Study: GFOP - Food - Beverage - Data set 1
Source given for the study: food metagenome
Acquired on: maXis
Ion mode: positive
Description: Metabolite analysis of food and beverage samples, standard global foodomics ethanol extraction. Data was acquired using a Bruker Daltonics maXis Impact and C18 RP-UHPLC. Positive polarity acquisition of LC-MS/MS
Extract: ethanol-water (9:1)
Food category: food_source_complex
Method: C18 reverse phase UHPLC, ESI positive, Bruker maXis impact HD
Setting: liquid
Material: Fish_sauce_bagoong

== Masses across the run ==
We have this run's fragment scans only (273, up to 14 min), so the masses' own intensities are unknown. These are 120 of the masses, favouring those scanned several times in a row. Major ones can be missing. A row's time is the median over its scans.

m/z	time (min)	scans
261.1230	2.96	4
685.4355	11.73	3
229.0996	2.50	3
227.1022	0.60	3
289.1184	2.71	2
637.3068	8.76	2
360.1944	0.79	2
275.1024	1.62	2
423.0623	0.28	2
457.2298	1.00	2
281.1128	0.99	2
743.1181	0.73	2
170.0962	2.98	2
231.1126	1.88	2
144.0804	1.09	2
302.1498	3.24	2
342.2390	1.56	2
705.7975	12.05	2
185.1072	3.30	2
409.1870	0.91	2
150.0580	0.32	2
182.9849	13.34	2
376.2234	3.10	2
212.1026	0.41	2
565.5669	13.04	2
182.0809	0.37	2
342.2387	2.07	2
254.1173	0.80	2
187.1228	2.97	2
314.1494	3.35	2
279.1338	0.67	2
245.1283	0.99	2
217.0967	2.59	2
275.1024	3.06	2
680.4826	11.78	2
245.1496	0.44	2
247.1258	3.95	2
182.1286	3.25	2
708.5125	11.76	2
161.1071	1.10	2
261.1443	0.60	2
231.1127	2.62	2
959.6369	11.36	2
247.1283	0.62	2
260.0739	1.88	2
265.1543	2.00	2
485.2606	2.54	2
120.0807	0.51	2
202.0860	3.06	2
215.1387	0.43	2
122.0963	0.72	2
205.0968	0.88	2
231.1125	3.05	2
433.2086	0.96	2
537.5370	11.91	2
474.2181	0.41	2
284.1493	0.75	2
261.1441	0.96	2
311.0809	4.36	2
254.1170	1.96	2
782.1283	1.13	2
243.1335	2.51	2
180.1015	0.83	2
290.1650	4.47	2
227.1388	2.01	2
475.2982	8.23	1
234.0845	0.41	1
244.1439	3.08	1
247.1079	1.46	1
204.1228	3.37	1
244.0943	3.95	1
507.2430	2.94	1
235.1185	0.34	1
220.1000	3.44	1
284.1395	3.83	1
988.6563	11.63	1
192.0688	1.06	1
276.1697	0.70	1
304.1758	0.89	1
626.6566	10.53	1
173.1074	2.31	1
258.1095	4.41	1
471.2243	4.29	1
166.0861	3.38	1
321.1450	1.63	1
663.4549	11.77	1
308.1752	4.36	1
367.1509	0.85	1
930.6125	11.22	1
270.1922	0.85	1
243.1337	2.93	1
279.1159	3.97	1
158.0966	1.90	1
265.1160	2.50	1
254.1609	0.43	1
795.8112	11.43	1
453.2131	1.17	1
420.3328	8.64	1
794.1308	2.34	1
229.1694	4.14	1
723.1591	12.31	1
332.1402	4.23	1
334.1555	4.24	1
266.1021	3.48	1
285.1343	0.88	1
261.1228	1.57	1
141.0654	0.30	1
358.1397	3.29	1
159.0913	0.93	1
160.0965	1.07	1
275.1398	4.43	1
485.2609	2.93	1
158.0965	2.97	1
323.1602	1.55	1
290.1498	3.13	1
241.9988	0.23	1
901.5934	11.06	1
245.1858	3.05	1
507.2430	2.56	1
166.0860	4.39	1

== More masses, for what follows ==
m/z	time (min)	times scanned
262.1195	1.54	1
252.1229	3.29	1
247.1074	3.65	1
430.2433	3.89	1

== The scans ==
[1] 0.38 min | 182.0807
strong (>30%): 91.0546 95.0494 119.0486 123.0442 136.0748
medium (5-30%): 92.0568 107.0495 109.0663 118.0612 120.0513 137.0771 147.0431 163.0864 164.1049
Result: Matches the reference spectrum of Tyrosine. Formula C9H11NO3, ion [M+H]+, structure NC(Cc1ccc(O)cc1)C(=O)O.
Peak formulas, by exact mass:
  91.0546 = C7H7+ benzyl/tropylium
  95.0494 = C6H7O+ (*c1ccc(O)cc1)
  107.0495 = C7H7O+ hydroxybenzyl
  119.0486 = C8H7O+ (loss of CH5NO2)
  123.0442 = C7H7O2+ (loss of C2H5NO)
  136.0748 = C8H10NO+ tyrosine immonium
  147.0431 = C9H7O2+ (loss of H2O + NH3)

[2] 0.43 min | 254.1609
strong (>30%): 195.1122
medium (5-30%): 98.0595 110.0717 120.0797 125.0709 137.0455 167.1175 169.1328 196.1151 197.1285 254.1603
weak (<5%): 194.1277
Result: [M+H]+ of C11H19N5O2; a weak lead is Verpacamide A, NC(N)=NCCCC1NC(=O)C2CCCN2C1=O or something close to it.
Peak formulas, by exact mass:
  98.0595 = C5H8NO+
  110.0717 = C5H8N3+
  125.0709 = C6H9N2O+
  137.0455 = C5H5N4O+
  167.1175 = C9H15N2O+ (loss of C2H5N3O)
  169.1328 = C9H17N2O+ (loss of C2H3N3O)
  194.1277 = C10H16N3O+ (loss of CH4N2O)
  195.1122 = C10H15N2O2+ (loss of CH5N3)
  197.1285 = C10H17N2O2+ (loss of CH3N3)
  254.1603 = C11H20N5O2+ precursor

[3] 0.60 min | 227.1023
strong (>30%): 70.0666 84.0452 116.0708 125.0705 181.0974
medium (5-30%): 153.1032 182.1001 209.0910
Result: PyroGlu-Pro, C10H14N2O4, [M+H]+, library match (level 2). SMILES O=C1CCC(C(=O)N2CCCC2C(=O)O)N1.
Peak formulas, by exact mass:
  84.0452 = C4H6NO+ (*C1CCC(=O)N1)
  116.0708 = C5H10NO2+
  125.0705 = C6H9N2O+
  181.0974 = C9H13N2O2+ (loss of CH2O2)
  209.0910 = C10H13N2O3+ (loss of H2O)

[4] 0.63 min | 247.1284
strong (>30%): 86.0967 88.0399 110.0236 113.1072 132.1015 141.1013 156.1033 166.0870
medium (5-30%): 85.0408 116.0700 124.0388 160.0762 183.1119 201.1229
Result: [M+H]+ of C10H18N2O5; a weak lead is aspartylleucine, CC(C)CC(NC(=O)C(N)CC(=O)O)C(=O)O or something close to it.
Peak formulas, by exact mass:
  86.0967 = C5H12N+
  88.0399 = C3H6NO2+
  110.0236 = C5H4NO2+
  113.1072 = C6H13N2+
  116.0700 = C5H10NO2+
  124.0388 = C6H6NO2+
  132.1015 = C6H14NO2+
  141.1013 = C7H13N2O+
  166.0870 = C9H12NO2+
  183.1119 = C9H15N2O2+ (loss of CH2O2 + H2O)
  201.1229 = C9H17N2O3+ (loss of CH2O2)

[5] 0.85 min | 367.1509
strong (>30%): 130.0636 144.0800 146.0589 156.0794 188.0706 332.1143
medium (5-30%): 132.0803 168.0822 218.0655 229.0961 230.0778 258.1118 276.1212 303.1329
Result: Likely 1-beta-D-Glucopyranosyl-L-tryptophan, NC(Cc1cn(C2OC(CO)C(O)C(O)C2O)c2ccccc12)C(=O)O (C17H22N2O7, [M+H]+).
Peak formulas, by exact mass:
  132.0803 = C9H10N+
  144.0800 = C10H10N+
  188.0706 = C11H10NO2+
  218.0655 = C8H12NO6+
  229.0961 = C13H13N2O2+
  230.0778 = C10H14O6+•
  258.1118 = C15H16NO3+
  303.1329 = C16H19N2O4+ (loss of CH2O2 + H2O)
Possible structures for C17H22N2O7 [M+H]+ (probability):
  1-beta-D-Glucopyranosyl-L-tryptophan, NC(Cc1cn(C2OC(CO)C(O)C(O)C2O)c2ccccc12)C(=O)O 0.71
  Tryptophan 2-C-mannoside, NC(Cc1c(C2OC(CO)C(O)C(O)C2O)[nH]c2ccccc12)C(=O)O 0.09
  something else 0.20

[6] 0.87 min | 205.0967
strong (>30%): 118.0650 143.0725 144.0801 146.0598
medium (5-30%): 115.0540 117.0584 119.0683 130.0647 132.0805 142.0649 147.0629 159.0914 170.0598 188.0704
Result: [M+H]+ of Tryptophan (C11H12N2O2); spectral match. NC(Cc1c[nH]c2ccccc12)C(=O)O.
Peak formulas, by exact mass:
  115.0540 = C9H7+ (loss of C2H6N2O2)
  118.0650 = C8H8N+ (*c1c[nH]c2ccccc12)
  130.0647 = C9H8N+ indolylmethyl (quinolinium)
  132.0805 = C9H10N+ (*Cc1c[nH]c2ccccc12)
  142.0649 = C10H8N+ (loss of CH5NO2)
  143.0725 = C10H9N+•
  144.0801 = C10H10N+ (loss of CH3NO2)
  146.0598 = C9H8NO+ (loss of C2H5NO)
  159.0914 = C10H11N2+ tryptophan immonium
  170.0598 = C11H8NO+ (loss of H2O + NH3)
  188.0704 = C11H10NO2+ (loss of NH3)

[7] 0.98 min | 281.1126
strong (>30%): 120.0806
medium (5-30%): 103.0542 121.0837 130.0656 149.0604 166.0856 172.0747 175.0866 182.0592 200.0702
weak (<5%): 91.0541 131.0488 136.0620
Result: [M+H]+ of Asp-Phe (C13H16N2O5); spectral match. NC(CC(=O)O)C(O)=NC(Cc1ccccc1)C(=O)O.
Peak formulas, by exact mass:
  91.0541 = C7H7+ benzyl/tropylium
  103.0542 = C8H7+
  120.0806 = C8H10N+ phenylalanine immonium
  130.0656 = C9H8N+
  131.0488 = C9H7O+
  149.0604 = C9H9O2+ (*C(Cc1ccccc1)C(=O)O)
  166.0856 = C9H12NO2+
  172.0747 = C11H10NO+
  175.0866 = C10H11N2O+
  182.0592 = C12H8NO+
  200.0702 = C12H10NO2+

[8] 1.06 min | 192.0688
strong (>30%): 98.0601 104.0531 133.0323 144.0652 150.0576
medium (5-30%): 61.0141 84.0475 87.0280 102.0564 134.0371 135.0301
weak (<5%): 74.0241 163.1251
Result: N-acetyl-dl-methionine, C7H13NO3S, [M+H]+, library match (level 2). SMILES CSCCC(NC(C)=O)C(=O)O Alternative with the same formula: CCCC(=O)NC(CS)C(=O)O.
Peak formulas, by exact mass:
  74.0241 = C2H4NO2+
  98.0601 = C5H8NO+ (loss of C2H6O2S)
  104.0531 = C4H10NS+ (loss of C3H4O3)
  133.0323 = C5H9O2S+ (loss of C2H5NO)
  144.0652 = C6H10NO3+ (loss of CH4S)
  150.0576 = C5H12NO2S+ (loss of C2H2O)

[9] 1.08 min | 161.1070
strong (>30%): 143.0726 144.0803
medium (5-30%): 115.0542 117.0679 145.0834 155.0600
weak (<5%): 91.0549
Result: Likely Tryptamine, NCCc1c[nH]c2ccccc12 (C10H12N2, [M+H]+).
Peak formulas, by exact mass:
  91.0549 = C7H7+ (loss of C3H6N2)
  115.0542 = C9H7+ (loss of CH6N2)
  143.0726 = C10H9N+•
  144.0803 = C10H10N+ (loss of NH3)
Possible structures for C10H12N2 [M+H]+ (probability):
  Tryptamine, NCCc1c[nH]c2ccccc12 0.83
  something else 0.17

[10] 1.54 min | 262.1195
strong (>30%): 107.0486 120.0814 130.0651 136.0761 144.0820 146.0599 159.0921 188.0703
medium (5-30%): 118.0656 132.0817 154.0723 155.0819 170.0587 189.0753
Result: Likely Glycyl-tryptophan, NCC(=O)NC(Cc1c[nH]c2ccccc12)C(=O)O or a close isomer (C13H15N3O3, [M+H]+).
Peak formulas, by exact mass:
  107.0486 = C7H7O+
  118.0656 = C8H8N+
  120.0814 = C8H10N+
  130.0651 = C9H8N+
  136.0761 = C8H10NO+
  146.0599 = C9H8NO+
  155.0819 = C7H11N2O2+
  159.0921 = C10H11N2+
  188.0703 = C11H10NO2+ (loss of C2H6N2O)

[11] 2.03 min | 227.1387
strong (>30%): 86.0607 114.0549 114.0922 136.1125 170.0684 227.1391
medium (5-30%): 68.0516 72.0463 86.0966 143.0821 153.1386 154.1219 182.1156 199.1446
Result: Likely cyclo(L-Leu-L-4-Hyp), CC(C)CC1NC(=O)C2CC(O)CN2C1=O or a close isomer (C11H18N2O3, [M+H]+).
Peak formulas, by exact mass:
  86.0607 = C4H8NO+
  86.0966 = C5H12N+
  114.0549 = C5H8NO2+
  114.0922 = C6H12NO+
  136.1125 = C9H14N+ (loss of C2H5NO3)
  143.0821 = C6H11N2O2+ (loss of C5H8O)
  153.1386 = C9H17N2+ (loss of C2H2O3)
  154.1219 = C9H16NO+ (loss of C2H3NO2)
  170.0684 = C7H10N2O3+•
  199.1446 = C10H19N2O2+ (loss of CO)
  227.1391 = C11H19N2O3+ precursor
Possible structures for C11H18N2O3 [M+H]+ (probability):
  cyclo(L-Leu-L-4-Hyp), CC(C)CC1NC(=O)C2CC(O)CN2C1=O 0.46
  CCC(C)C1NC(=O)C2CC(O)CN2C1=O 0.04
  CC(C)CC1NC(=O)C2C(O)CCN2C1=O 0.04
  something else 0.46

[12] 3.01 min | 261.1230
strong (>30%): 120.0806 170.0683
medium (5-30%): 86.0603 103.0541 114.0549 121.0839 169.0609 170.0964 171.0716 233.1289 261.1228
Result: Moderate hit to cyclo(Phe-4-Hyp), O=C1NC(Cc2ccccc2)C(=O)N2CC(O)CC12; C14H16N2O3 as [M+H]+. The formula is firmer than the structure.
Peak formulas, by exact mass:
  103.0541 = C8H7+
  114.0549 = C5H8NO2+
  120.0806 = C8H10N+
  170.0683 = C7H10N2O3+•
  233.1289 = C13H17N2O2+ (loss of CO)
  261.1228 = C14H17N2O3+ precursor

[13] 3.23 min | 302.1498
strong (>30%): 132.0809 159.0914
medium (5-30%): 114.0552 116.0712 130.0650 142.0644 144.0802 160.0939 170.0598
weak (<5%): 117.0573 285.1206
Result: Formula C16H19N3O3, ion [M+H]+. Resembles trp-pro (C(=O)(O)C1CCCN1C(=O)C(N)Cc1c[nH]c2ccccc12) but not peak for peak; possibly an isomer.
Peak formulas, by exact mass:
  132.0809 = C9H10N+
  144.0802 = C10H10N+
  159.0914 = C10H11N2+
  170.0598 = C11H8NO+

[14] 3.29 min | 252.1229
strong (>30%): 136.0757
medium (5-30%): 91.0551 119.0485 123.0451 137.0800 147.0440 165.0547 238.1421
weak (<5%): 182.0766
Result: Putatively Tyr-C4:0 (C13H17NO4, [M+H]+): CCCC(=O)NC(Cc1ccc(O)cc1)C(=O)O.
Peak formulas, by exact mass:
  91.0551 = C7H7+ benzyl/tropylium
  119.0485 = C8H7O+
  136.0757 = C8H10NO+ tyrosine immonium
  147.0440 = C9H7O2+
  165.0547 = C9H9O3+ (*C(Cc1ccc(O)cc1)C(=O)O)

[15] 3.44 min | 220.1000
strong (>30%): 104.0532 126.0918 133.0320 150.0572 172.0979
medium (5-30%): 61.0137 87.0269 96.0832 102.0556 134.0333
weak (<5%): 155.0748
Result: [M+H]+, C9H17NO3S, CCCC(=O)NC(CCSC)C(=O)O, Met-C4:0 [level 2].
Peak formulas, by exact mass:
  87.0269 = C4H7S+
  102.0556 = C4H8NO2+
  104.0532 = C4H10NS+
  126.0918 = C7H12NO+ (loss of C2H6O2S)
  133.0320 = C5H9O2S+ (*C(CCSC)C(=O)O)

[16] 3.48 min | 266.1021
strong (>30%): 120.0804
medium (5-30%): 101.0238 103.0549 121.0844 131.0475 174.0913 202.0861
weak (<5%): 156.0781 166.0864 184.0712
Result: [M+H]+ of C13H15NO5; best candidate, uncertain: N-succinyl-phenylalanine, O=C(O)CCC(=O)NC(Cc1ccccc1)C(=O)O.
Peak formulas, by exact mass:
  101.0238 = C4H5O3+
  103.0549 = C8H7+
  120.0804 = C8H10N+
  166.0864 = C9H12NO2+
  174.0913 = C11H12NO+ (loss of C2H4O4)
  202.0861 = C12H12NO2+ (loss of CH2O2 + H2O)
Possible structures for C13H15NO5 [M+H]+ (probability):
  N-succinyl-phenylalanine, O=C(O)CCC(=O)NC(Cc1ccccc1)C(=O)O 0.70
  something else 0.30

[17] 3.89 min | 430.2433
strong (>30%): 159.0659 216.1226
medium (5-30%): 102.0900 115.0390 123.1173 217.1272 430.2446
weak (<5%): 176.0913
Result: Likely COC(=O)CCC(=O)OCCN1C(C)(C)CC(OC(=O)CCC(=O)OC)CC1(C)C (C21H35NO8, [M+H]+).
Peak formulas, by exact mass:
  115.0390 = C5H7O3+ (*C(=O)CCC(=O)OC)
  123.1173 = C9H15+
  159.0659 = C7H11O4+ (*CCOC(=O)CCC(=O)OC)
  176.0913 = C7H14NO4+
  216.1226 = C10H18NO4+
  430.2446 = C21H36NO8+ precursor
Possible structures for C21H35NO8 [M+H]+ (probability):
  COC(=O)CCC(=O)OCCN1C(C)(C)CC(OC(=O)CCC(=O)OC)CC1(C)C 0.78
  something else 0.22

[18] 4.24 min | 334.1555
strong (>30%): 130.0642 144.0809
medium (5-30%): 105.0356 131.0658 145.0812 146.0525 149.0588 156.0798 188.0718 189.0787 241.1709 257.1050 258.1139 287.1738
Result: [M+H]+ of C20H19N3O2; best candidate, uncertain: O=C(O)C(Cc1c[nH]c2ccccc12)NCc1c[nH]c2ccccc12. This scan alone may not settle the call.
Peak formulas, by exact mass:
  130.0642 = C9H8N+
  144.0809 = C10H10N+
  149.0588 = C9H9O2+
  156.0798 = C11H10N+
Possible structures for C20H19N3O2 [M+H]+ (probability):
  O=C(O)C(Cc1c[nH]c2ccccc12)NCc1c[nH]c2ccccc12 0.55
  something else 0.45

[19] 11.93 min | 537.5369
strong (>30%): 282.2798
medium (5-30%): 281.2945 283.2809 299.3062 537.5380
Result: [M+H]+ of C34H68N2O2; a weak lead is N-[2-(hexadecanoylamino)ethyl]hexadecanamide, CCCCCCCCCCCCCCCC(=O)NCCNC(=O)CCCCCCCCCCCCCCC or something close to it.
Peak formulas, by exact mass:
  281.2945 = C18H37N2+
  282.2798 = C18H36NO+
  299.3062 = C18H39N2O+
  537.5380 = C34H69N2O2+ precursor

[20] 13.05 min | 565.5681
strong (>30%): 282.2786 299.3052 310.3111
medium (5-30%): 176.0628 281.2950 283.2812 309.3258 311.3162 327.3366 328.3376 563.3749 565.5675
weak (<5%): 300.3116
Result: [M+H]+ of C36H72N2O2; a weak lead is N-[2-(hexadecanoylamino)ethyl]octadecanamide, CCCCCCCCCCCCCCCCCC(=O)NCCNC(=O)CCCCCCCCCCCCCCC or something close to it.
Peak formulas, by exact mass:
  281.2950 = C18H37N2+
  282.2786 = C18H36NO+
  299.3052 = C18H39N2O+
  309.3258 = C20H41N2+
  310.3111 = C20H40NO+
  327.3366 = C20H43N2O+
  565.5675 = C36H73N2O2+ precursor

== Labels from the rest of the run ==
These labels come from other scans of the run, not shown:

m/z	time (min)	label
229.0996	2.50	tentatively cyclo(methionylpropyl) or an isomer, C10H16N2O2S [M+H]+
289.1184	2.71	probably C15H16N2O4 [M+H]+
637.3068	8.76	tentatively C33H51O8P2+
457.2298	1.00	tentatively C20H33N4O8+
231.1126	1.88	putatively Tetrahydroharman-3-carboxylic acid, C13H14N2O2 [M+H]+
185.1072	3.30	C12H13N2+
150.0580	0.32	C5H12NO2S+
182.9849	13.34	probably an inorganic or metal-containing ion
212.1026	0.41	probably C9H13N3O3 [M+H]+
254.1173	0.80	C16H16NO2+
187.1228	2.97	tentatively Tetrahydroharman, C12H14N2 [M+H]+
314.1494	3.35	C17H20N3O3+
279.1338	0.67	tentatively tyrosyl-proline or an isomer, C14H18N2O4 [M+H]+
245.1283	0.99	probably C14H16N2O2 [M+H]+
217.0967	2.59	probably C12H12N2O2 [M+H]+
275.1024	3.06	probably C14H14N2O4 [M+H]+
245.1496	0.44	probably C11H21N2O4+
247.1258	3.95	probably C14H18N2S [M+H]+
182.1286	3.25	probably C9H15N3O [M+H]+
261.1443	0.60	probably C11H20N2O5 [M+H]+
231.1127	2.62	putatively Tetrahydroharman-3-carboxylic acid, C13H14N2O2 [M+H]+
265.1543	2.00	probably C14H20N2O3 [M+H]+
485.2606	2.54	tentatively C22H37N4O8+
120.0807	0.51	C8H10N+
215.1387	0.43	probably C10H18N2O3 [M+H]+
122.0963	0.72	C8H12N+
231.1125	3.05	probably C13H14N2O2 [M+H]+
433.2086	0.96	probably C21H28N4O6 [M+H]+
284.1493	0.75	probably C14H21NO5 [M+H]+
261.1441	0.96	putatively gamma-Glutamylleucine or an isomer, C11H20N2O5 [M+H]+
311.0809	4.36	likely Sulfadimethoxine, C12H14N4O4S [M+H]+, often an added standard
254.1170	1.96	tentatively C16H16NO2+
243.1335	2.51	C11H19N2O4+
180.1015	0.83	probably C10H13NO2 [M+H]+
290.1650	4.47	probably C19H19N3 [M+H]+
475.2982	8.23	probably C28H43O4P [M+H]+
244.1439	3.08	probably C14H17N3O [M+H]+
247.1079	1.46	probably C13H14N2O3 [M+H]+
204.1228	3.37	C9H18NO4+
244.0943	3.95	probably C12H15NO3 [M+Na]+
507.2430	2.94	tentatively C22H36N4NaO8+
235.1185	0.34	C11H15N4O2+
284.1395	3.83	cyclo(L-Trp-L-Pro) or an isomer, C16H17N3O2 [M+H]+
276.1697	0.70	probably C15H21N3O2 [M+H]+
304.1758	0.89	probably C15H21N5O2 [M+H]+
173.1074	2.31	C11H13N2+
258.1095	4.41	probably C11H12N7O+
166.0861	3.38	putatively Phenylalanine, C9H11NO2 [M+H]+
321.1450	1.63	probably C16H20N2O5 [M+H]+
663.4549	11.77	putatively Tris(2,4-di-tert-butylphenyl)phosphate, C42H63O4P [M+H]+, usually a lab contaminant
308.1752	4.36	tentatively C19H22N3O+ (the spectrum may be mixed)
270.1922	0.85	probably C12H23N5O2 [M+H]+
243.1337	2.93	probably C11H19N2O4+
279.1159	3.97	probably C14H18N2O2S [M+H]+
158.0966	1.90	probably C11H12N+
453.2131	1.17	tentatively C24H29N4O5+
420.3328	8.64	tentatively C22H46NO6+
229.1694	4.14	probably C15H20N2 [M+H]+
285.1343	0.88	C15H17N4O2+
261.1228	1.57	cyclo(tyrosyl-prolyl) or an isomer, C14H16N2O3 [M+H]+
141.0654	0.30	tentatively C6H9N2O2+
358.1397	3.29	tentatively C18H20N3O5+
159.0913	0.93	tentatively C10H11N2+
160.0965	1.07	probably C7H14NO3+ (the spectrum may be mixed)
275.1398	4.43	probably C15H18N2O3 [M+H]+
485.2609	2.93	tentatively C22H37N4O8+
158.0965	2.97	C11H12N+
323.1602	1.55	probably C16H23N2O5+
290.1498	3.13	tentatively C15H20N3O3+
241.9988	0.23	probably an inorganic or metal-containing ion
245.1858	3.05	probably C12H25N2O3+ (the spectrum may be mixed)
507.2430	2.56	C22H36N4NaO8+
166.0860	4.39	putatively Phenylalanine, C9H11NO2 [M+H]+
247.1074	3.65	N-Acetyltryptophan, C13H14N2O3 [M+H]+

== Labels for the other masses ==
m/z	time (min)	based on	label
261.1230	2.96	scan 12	tentatively cyclo(Phe-4-Hyp) or an isomer, C14H16N2O3 [M+H]+
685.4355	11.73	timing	probably [M+Na]+ of the molecule that gives 663.4549 (putatively Tris(2,4-di-tert-butylphenyl)phosphate), usually a lab contaminant
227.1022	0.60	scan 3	putatively PyroGlu-Pro, C10H14N2O4 [M+H]+
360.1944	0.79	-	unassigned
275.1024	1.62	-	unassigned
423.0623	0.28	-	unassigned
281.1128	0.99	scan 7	putatively Asp-Phe, C13H16N2O5 [M+H]+
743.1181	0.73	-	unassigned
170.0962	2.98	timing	probably [M+H-NH3]+ of the molecule that gives 187.1228 (tentatively Tetrahydroharman)
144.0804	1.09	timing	probably [M+H-NH3]+ of the molecule that gives 161.1071 (likely Tryptamine)
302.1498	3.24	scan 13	tentatively trp-pro or an isomer, C16H19N3O3 [M+H]+
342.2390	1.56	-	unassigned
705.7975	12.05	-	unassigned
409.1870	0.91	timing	probably [2M+H]+ of the molecule that gives 205.0968 (putatively Tryptophan)
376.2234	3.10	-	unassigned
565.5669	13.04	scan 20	tentatively N-[2-(hexadecanoylamino)ethyl]octadecanamide or an isomer, C36H72N2O2 [M+H]+, usually a lab contaminant
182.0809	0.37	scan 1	putatively Tyrosine, C9H11NO3 [M+H]+
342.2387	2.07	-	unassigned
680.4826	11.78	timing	probably [M+NH4]+ of the molecule that gives 663.4549 (putatively Tris(2,4-di-tert-butylphenyl)phosphate), usually a lab contaminant
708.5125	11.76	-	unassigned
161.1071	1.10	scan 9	likely Tryptamine, C10H12N2 [M+H]+
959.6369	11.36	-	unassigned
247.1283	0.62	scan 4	tentatively aspartylleucine or an isomer, C10H18N2O5 [M+H]+
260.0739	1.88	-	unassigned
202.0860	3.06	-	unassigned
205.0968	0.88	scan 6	putatively Tryptophan, C11H12N2O2 [M+H]+
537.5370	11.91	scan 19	tentatively N-[2-(hexadecanoylamino)ethyl]hexadecanamide or an isomer, C34H68N2O2 [M+H]+, usually a lab contaminant
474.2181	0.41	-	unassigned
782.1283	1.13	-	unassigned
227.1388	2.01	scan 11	likely cyclo(L-Leu-L-4-Hyp) or an isomer, C11H18N2O3 [M+H]+
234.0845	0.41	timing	probably [M+Na]+ of the molecule that gives 212.1026 (C9H13N3O3)
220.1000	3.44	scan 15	putatively Met-C4:0, C9H17NO3S [M+H]+
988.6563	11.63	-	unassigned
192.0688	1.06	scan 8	putatively N-acetyl-dl-methionine or an isomer, C7H13NO3S [M+H]+
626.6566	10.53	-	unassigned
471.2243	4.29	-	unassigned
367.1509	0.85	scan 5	likely 1-beta-D-Glucopyranosyl-L-tryptophan, C17H22N2O7 [M+H]+
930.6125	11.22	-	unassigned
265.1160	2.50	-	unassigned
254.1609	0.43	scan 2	tentatively Verpacamide A or an isomer, C11H19N5O2 [M+H]+
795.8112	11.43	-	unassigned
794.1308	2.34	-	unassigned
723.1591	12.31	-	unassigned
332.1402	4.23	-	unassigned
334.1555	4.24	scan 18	tentatively O=C(O)C(Cc1c[nH]c2ccccc12)NCc1c[nH]c2ccccc12, C20H19N3O2 [M+H]+
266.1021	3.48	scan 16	tentatively N-succinyl-phenylalanine, C13H15NO5 [M+H]+
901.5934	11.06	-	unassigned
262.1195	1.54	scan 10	likely Glycyl-tryptophan or an isomer, C13H15N3O3 [M+H]+
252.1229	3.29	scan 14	putatively Tyr-C4:0, C13H17NO4 [M+H]+
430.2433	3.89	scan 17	likely COC(=O)CCC(=O)OCCN1C(C)(C)CC(OC(=O)CCC(=O)OC)CC1(C)C, C21H35NO8 [M+H]+, usually a lab contaminant

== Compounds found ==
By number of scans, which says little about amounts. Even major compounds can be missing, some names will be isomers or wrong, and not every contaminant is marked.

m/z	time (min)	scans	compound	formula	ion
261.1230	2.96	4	tentatively cyclo(Phe-4-Hyp) or an isomer	C14H16N2O3	[M+H]+
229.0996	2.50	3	tentatively cyclo(methionylpropyl) or an isomer	C10H16N2O2S	[M+H]+
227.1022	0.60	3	putatively PyroGlu-Pro	C10H14N2O4	[M+H]+
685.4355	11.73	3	putatively Tris(2,4-di-tert-butylphenyl)phosphate, usually a lab contaminant	C42H63O4P	probably [M+Na]+
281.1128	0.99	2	putatively Asp-Phe	C13H16N2O5	[M+H]+
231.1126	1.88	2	putatively Tetrahydroharman-3-carboxylic acid	C13H14N2O2	[M+H]+
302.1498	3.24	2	tentatively trp-pro or an isomer	C16H19N3O3	[M+H]+
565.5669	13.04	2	tentatively N-[2-(hexadecanoylamino)ethyl]octadecanamide or an isomer, usually a lab contaminant	C36H72N2O2	[M+H]+
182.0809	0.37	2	putatively Tyrosine	C9H11NO3	[M+H]+
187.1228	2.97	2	tentatively Tetrahydroharman	C12H14N2	[M+H]+
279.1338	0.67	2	tentatively tyrosyl-proline or an isomer	C14H18N2O4	[M+H]+
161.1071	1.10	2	likely Tryptamine	C10H12N2	[M+H]+
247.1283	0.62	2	tentatively aspartylleucine or an isomer	C10H18N2O5	[M+H]+
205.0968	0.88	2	putatively Tryptophan	C11H12N2O2	[M+H]+
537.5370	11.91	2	tentatively N-[2-(hexadecanoylamino)ethyl]hexadecanamide or an isomer, usually a lab contaminant	C34H68N2O2	[M+H]+
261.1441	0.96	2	putatively gamma-Glutamylleucine or an isomer	C11H20N2O5	[M+H]+
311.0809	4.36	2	likely Sulfadimethoxine, often an added standard	C12H14N4O4S	[M+H]+
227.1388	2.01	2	likely cyclo(L-Leu-L-4-Hyp) or an isomer	C11H18N2O3	[M+H]+
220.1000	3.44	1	putatively Met-C4:0	C9H17NO3S	[M+H]+
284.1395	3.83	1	cyclo(L-Trp-L-Pro) or an isomer	C16H17N3O2	[M+H]+
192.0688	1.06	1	putatively N-acetyl-dl-methionine or an isomer	C7H13NO3S	[M+H]+
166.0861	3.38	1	putatively Phenylalanine	C9H11NO2	[M+H]+
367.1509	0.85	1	likely 1-beta-D-Glucopyranosyl-L-tryptophan	C17H22N2O7	[M+H]+
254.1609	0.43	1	tentatively Verpacamide A or an isomer	C11H19N5O2	[M+H]+
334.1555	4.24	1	tentatively O=C(O)C(Cc1c[nH]c2ccccc12)NCc1c[nH]c2ccccc12	C20H19N3O2	[M+H]+
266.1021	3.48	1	tentatively N-succinyl-phenylalanine	C13H15NO5	[M+H]+
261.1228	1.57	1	cyclo(tyrosyl-prolyl) or an isomer	C14H16N2O3	[M+H]+
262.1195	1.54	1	likely Glycyl-tryptophan or an isomer	C13H15N3O3	[M+H]+
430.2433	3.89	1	likely COC(=O)CCC(=O)OCCN1C(C)(C)CC(OC(=O)CCC(=O)OC)CC1(C)C, usually a lab contaminant	C21H35NO8	[M+H]+
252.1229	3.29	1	putatively Tyr-C4:0	C13H17NO4	[M+H]+
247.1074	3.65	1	N-Acetyltryptophan	C13H14N2O3	[M+H]+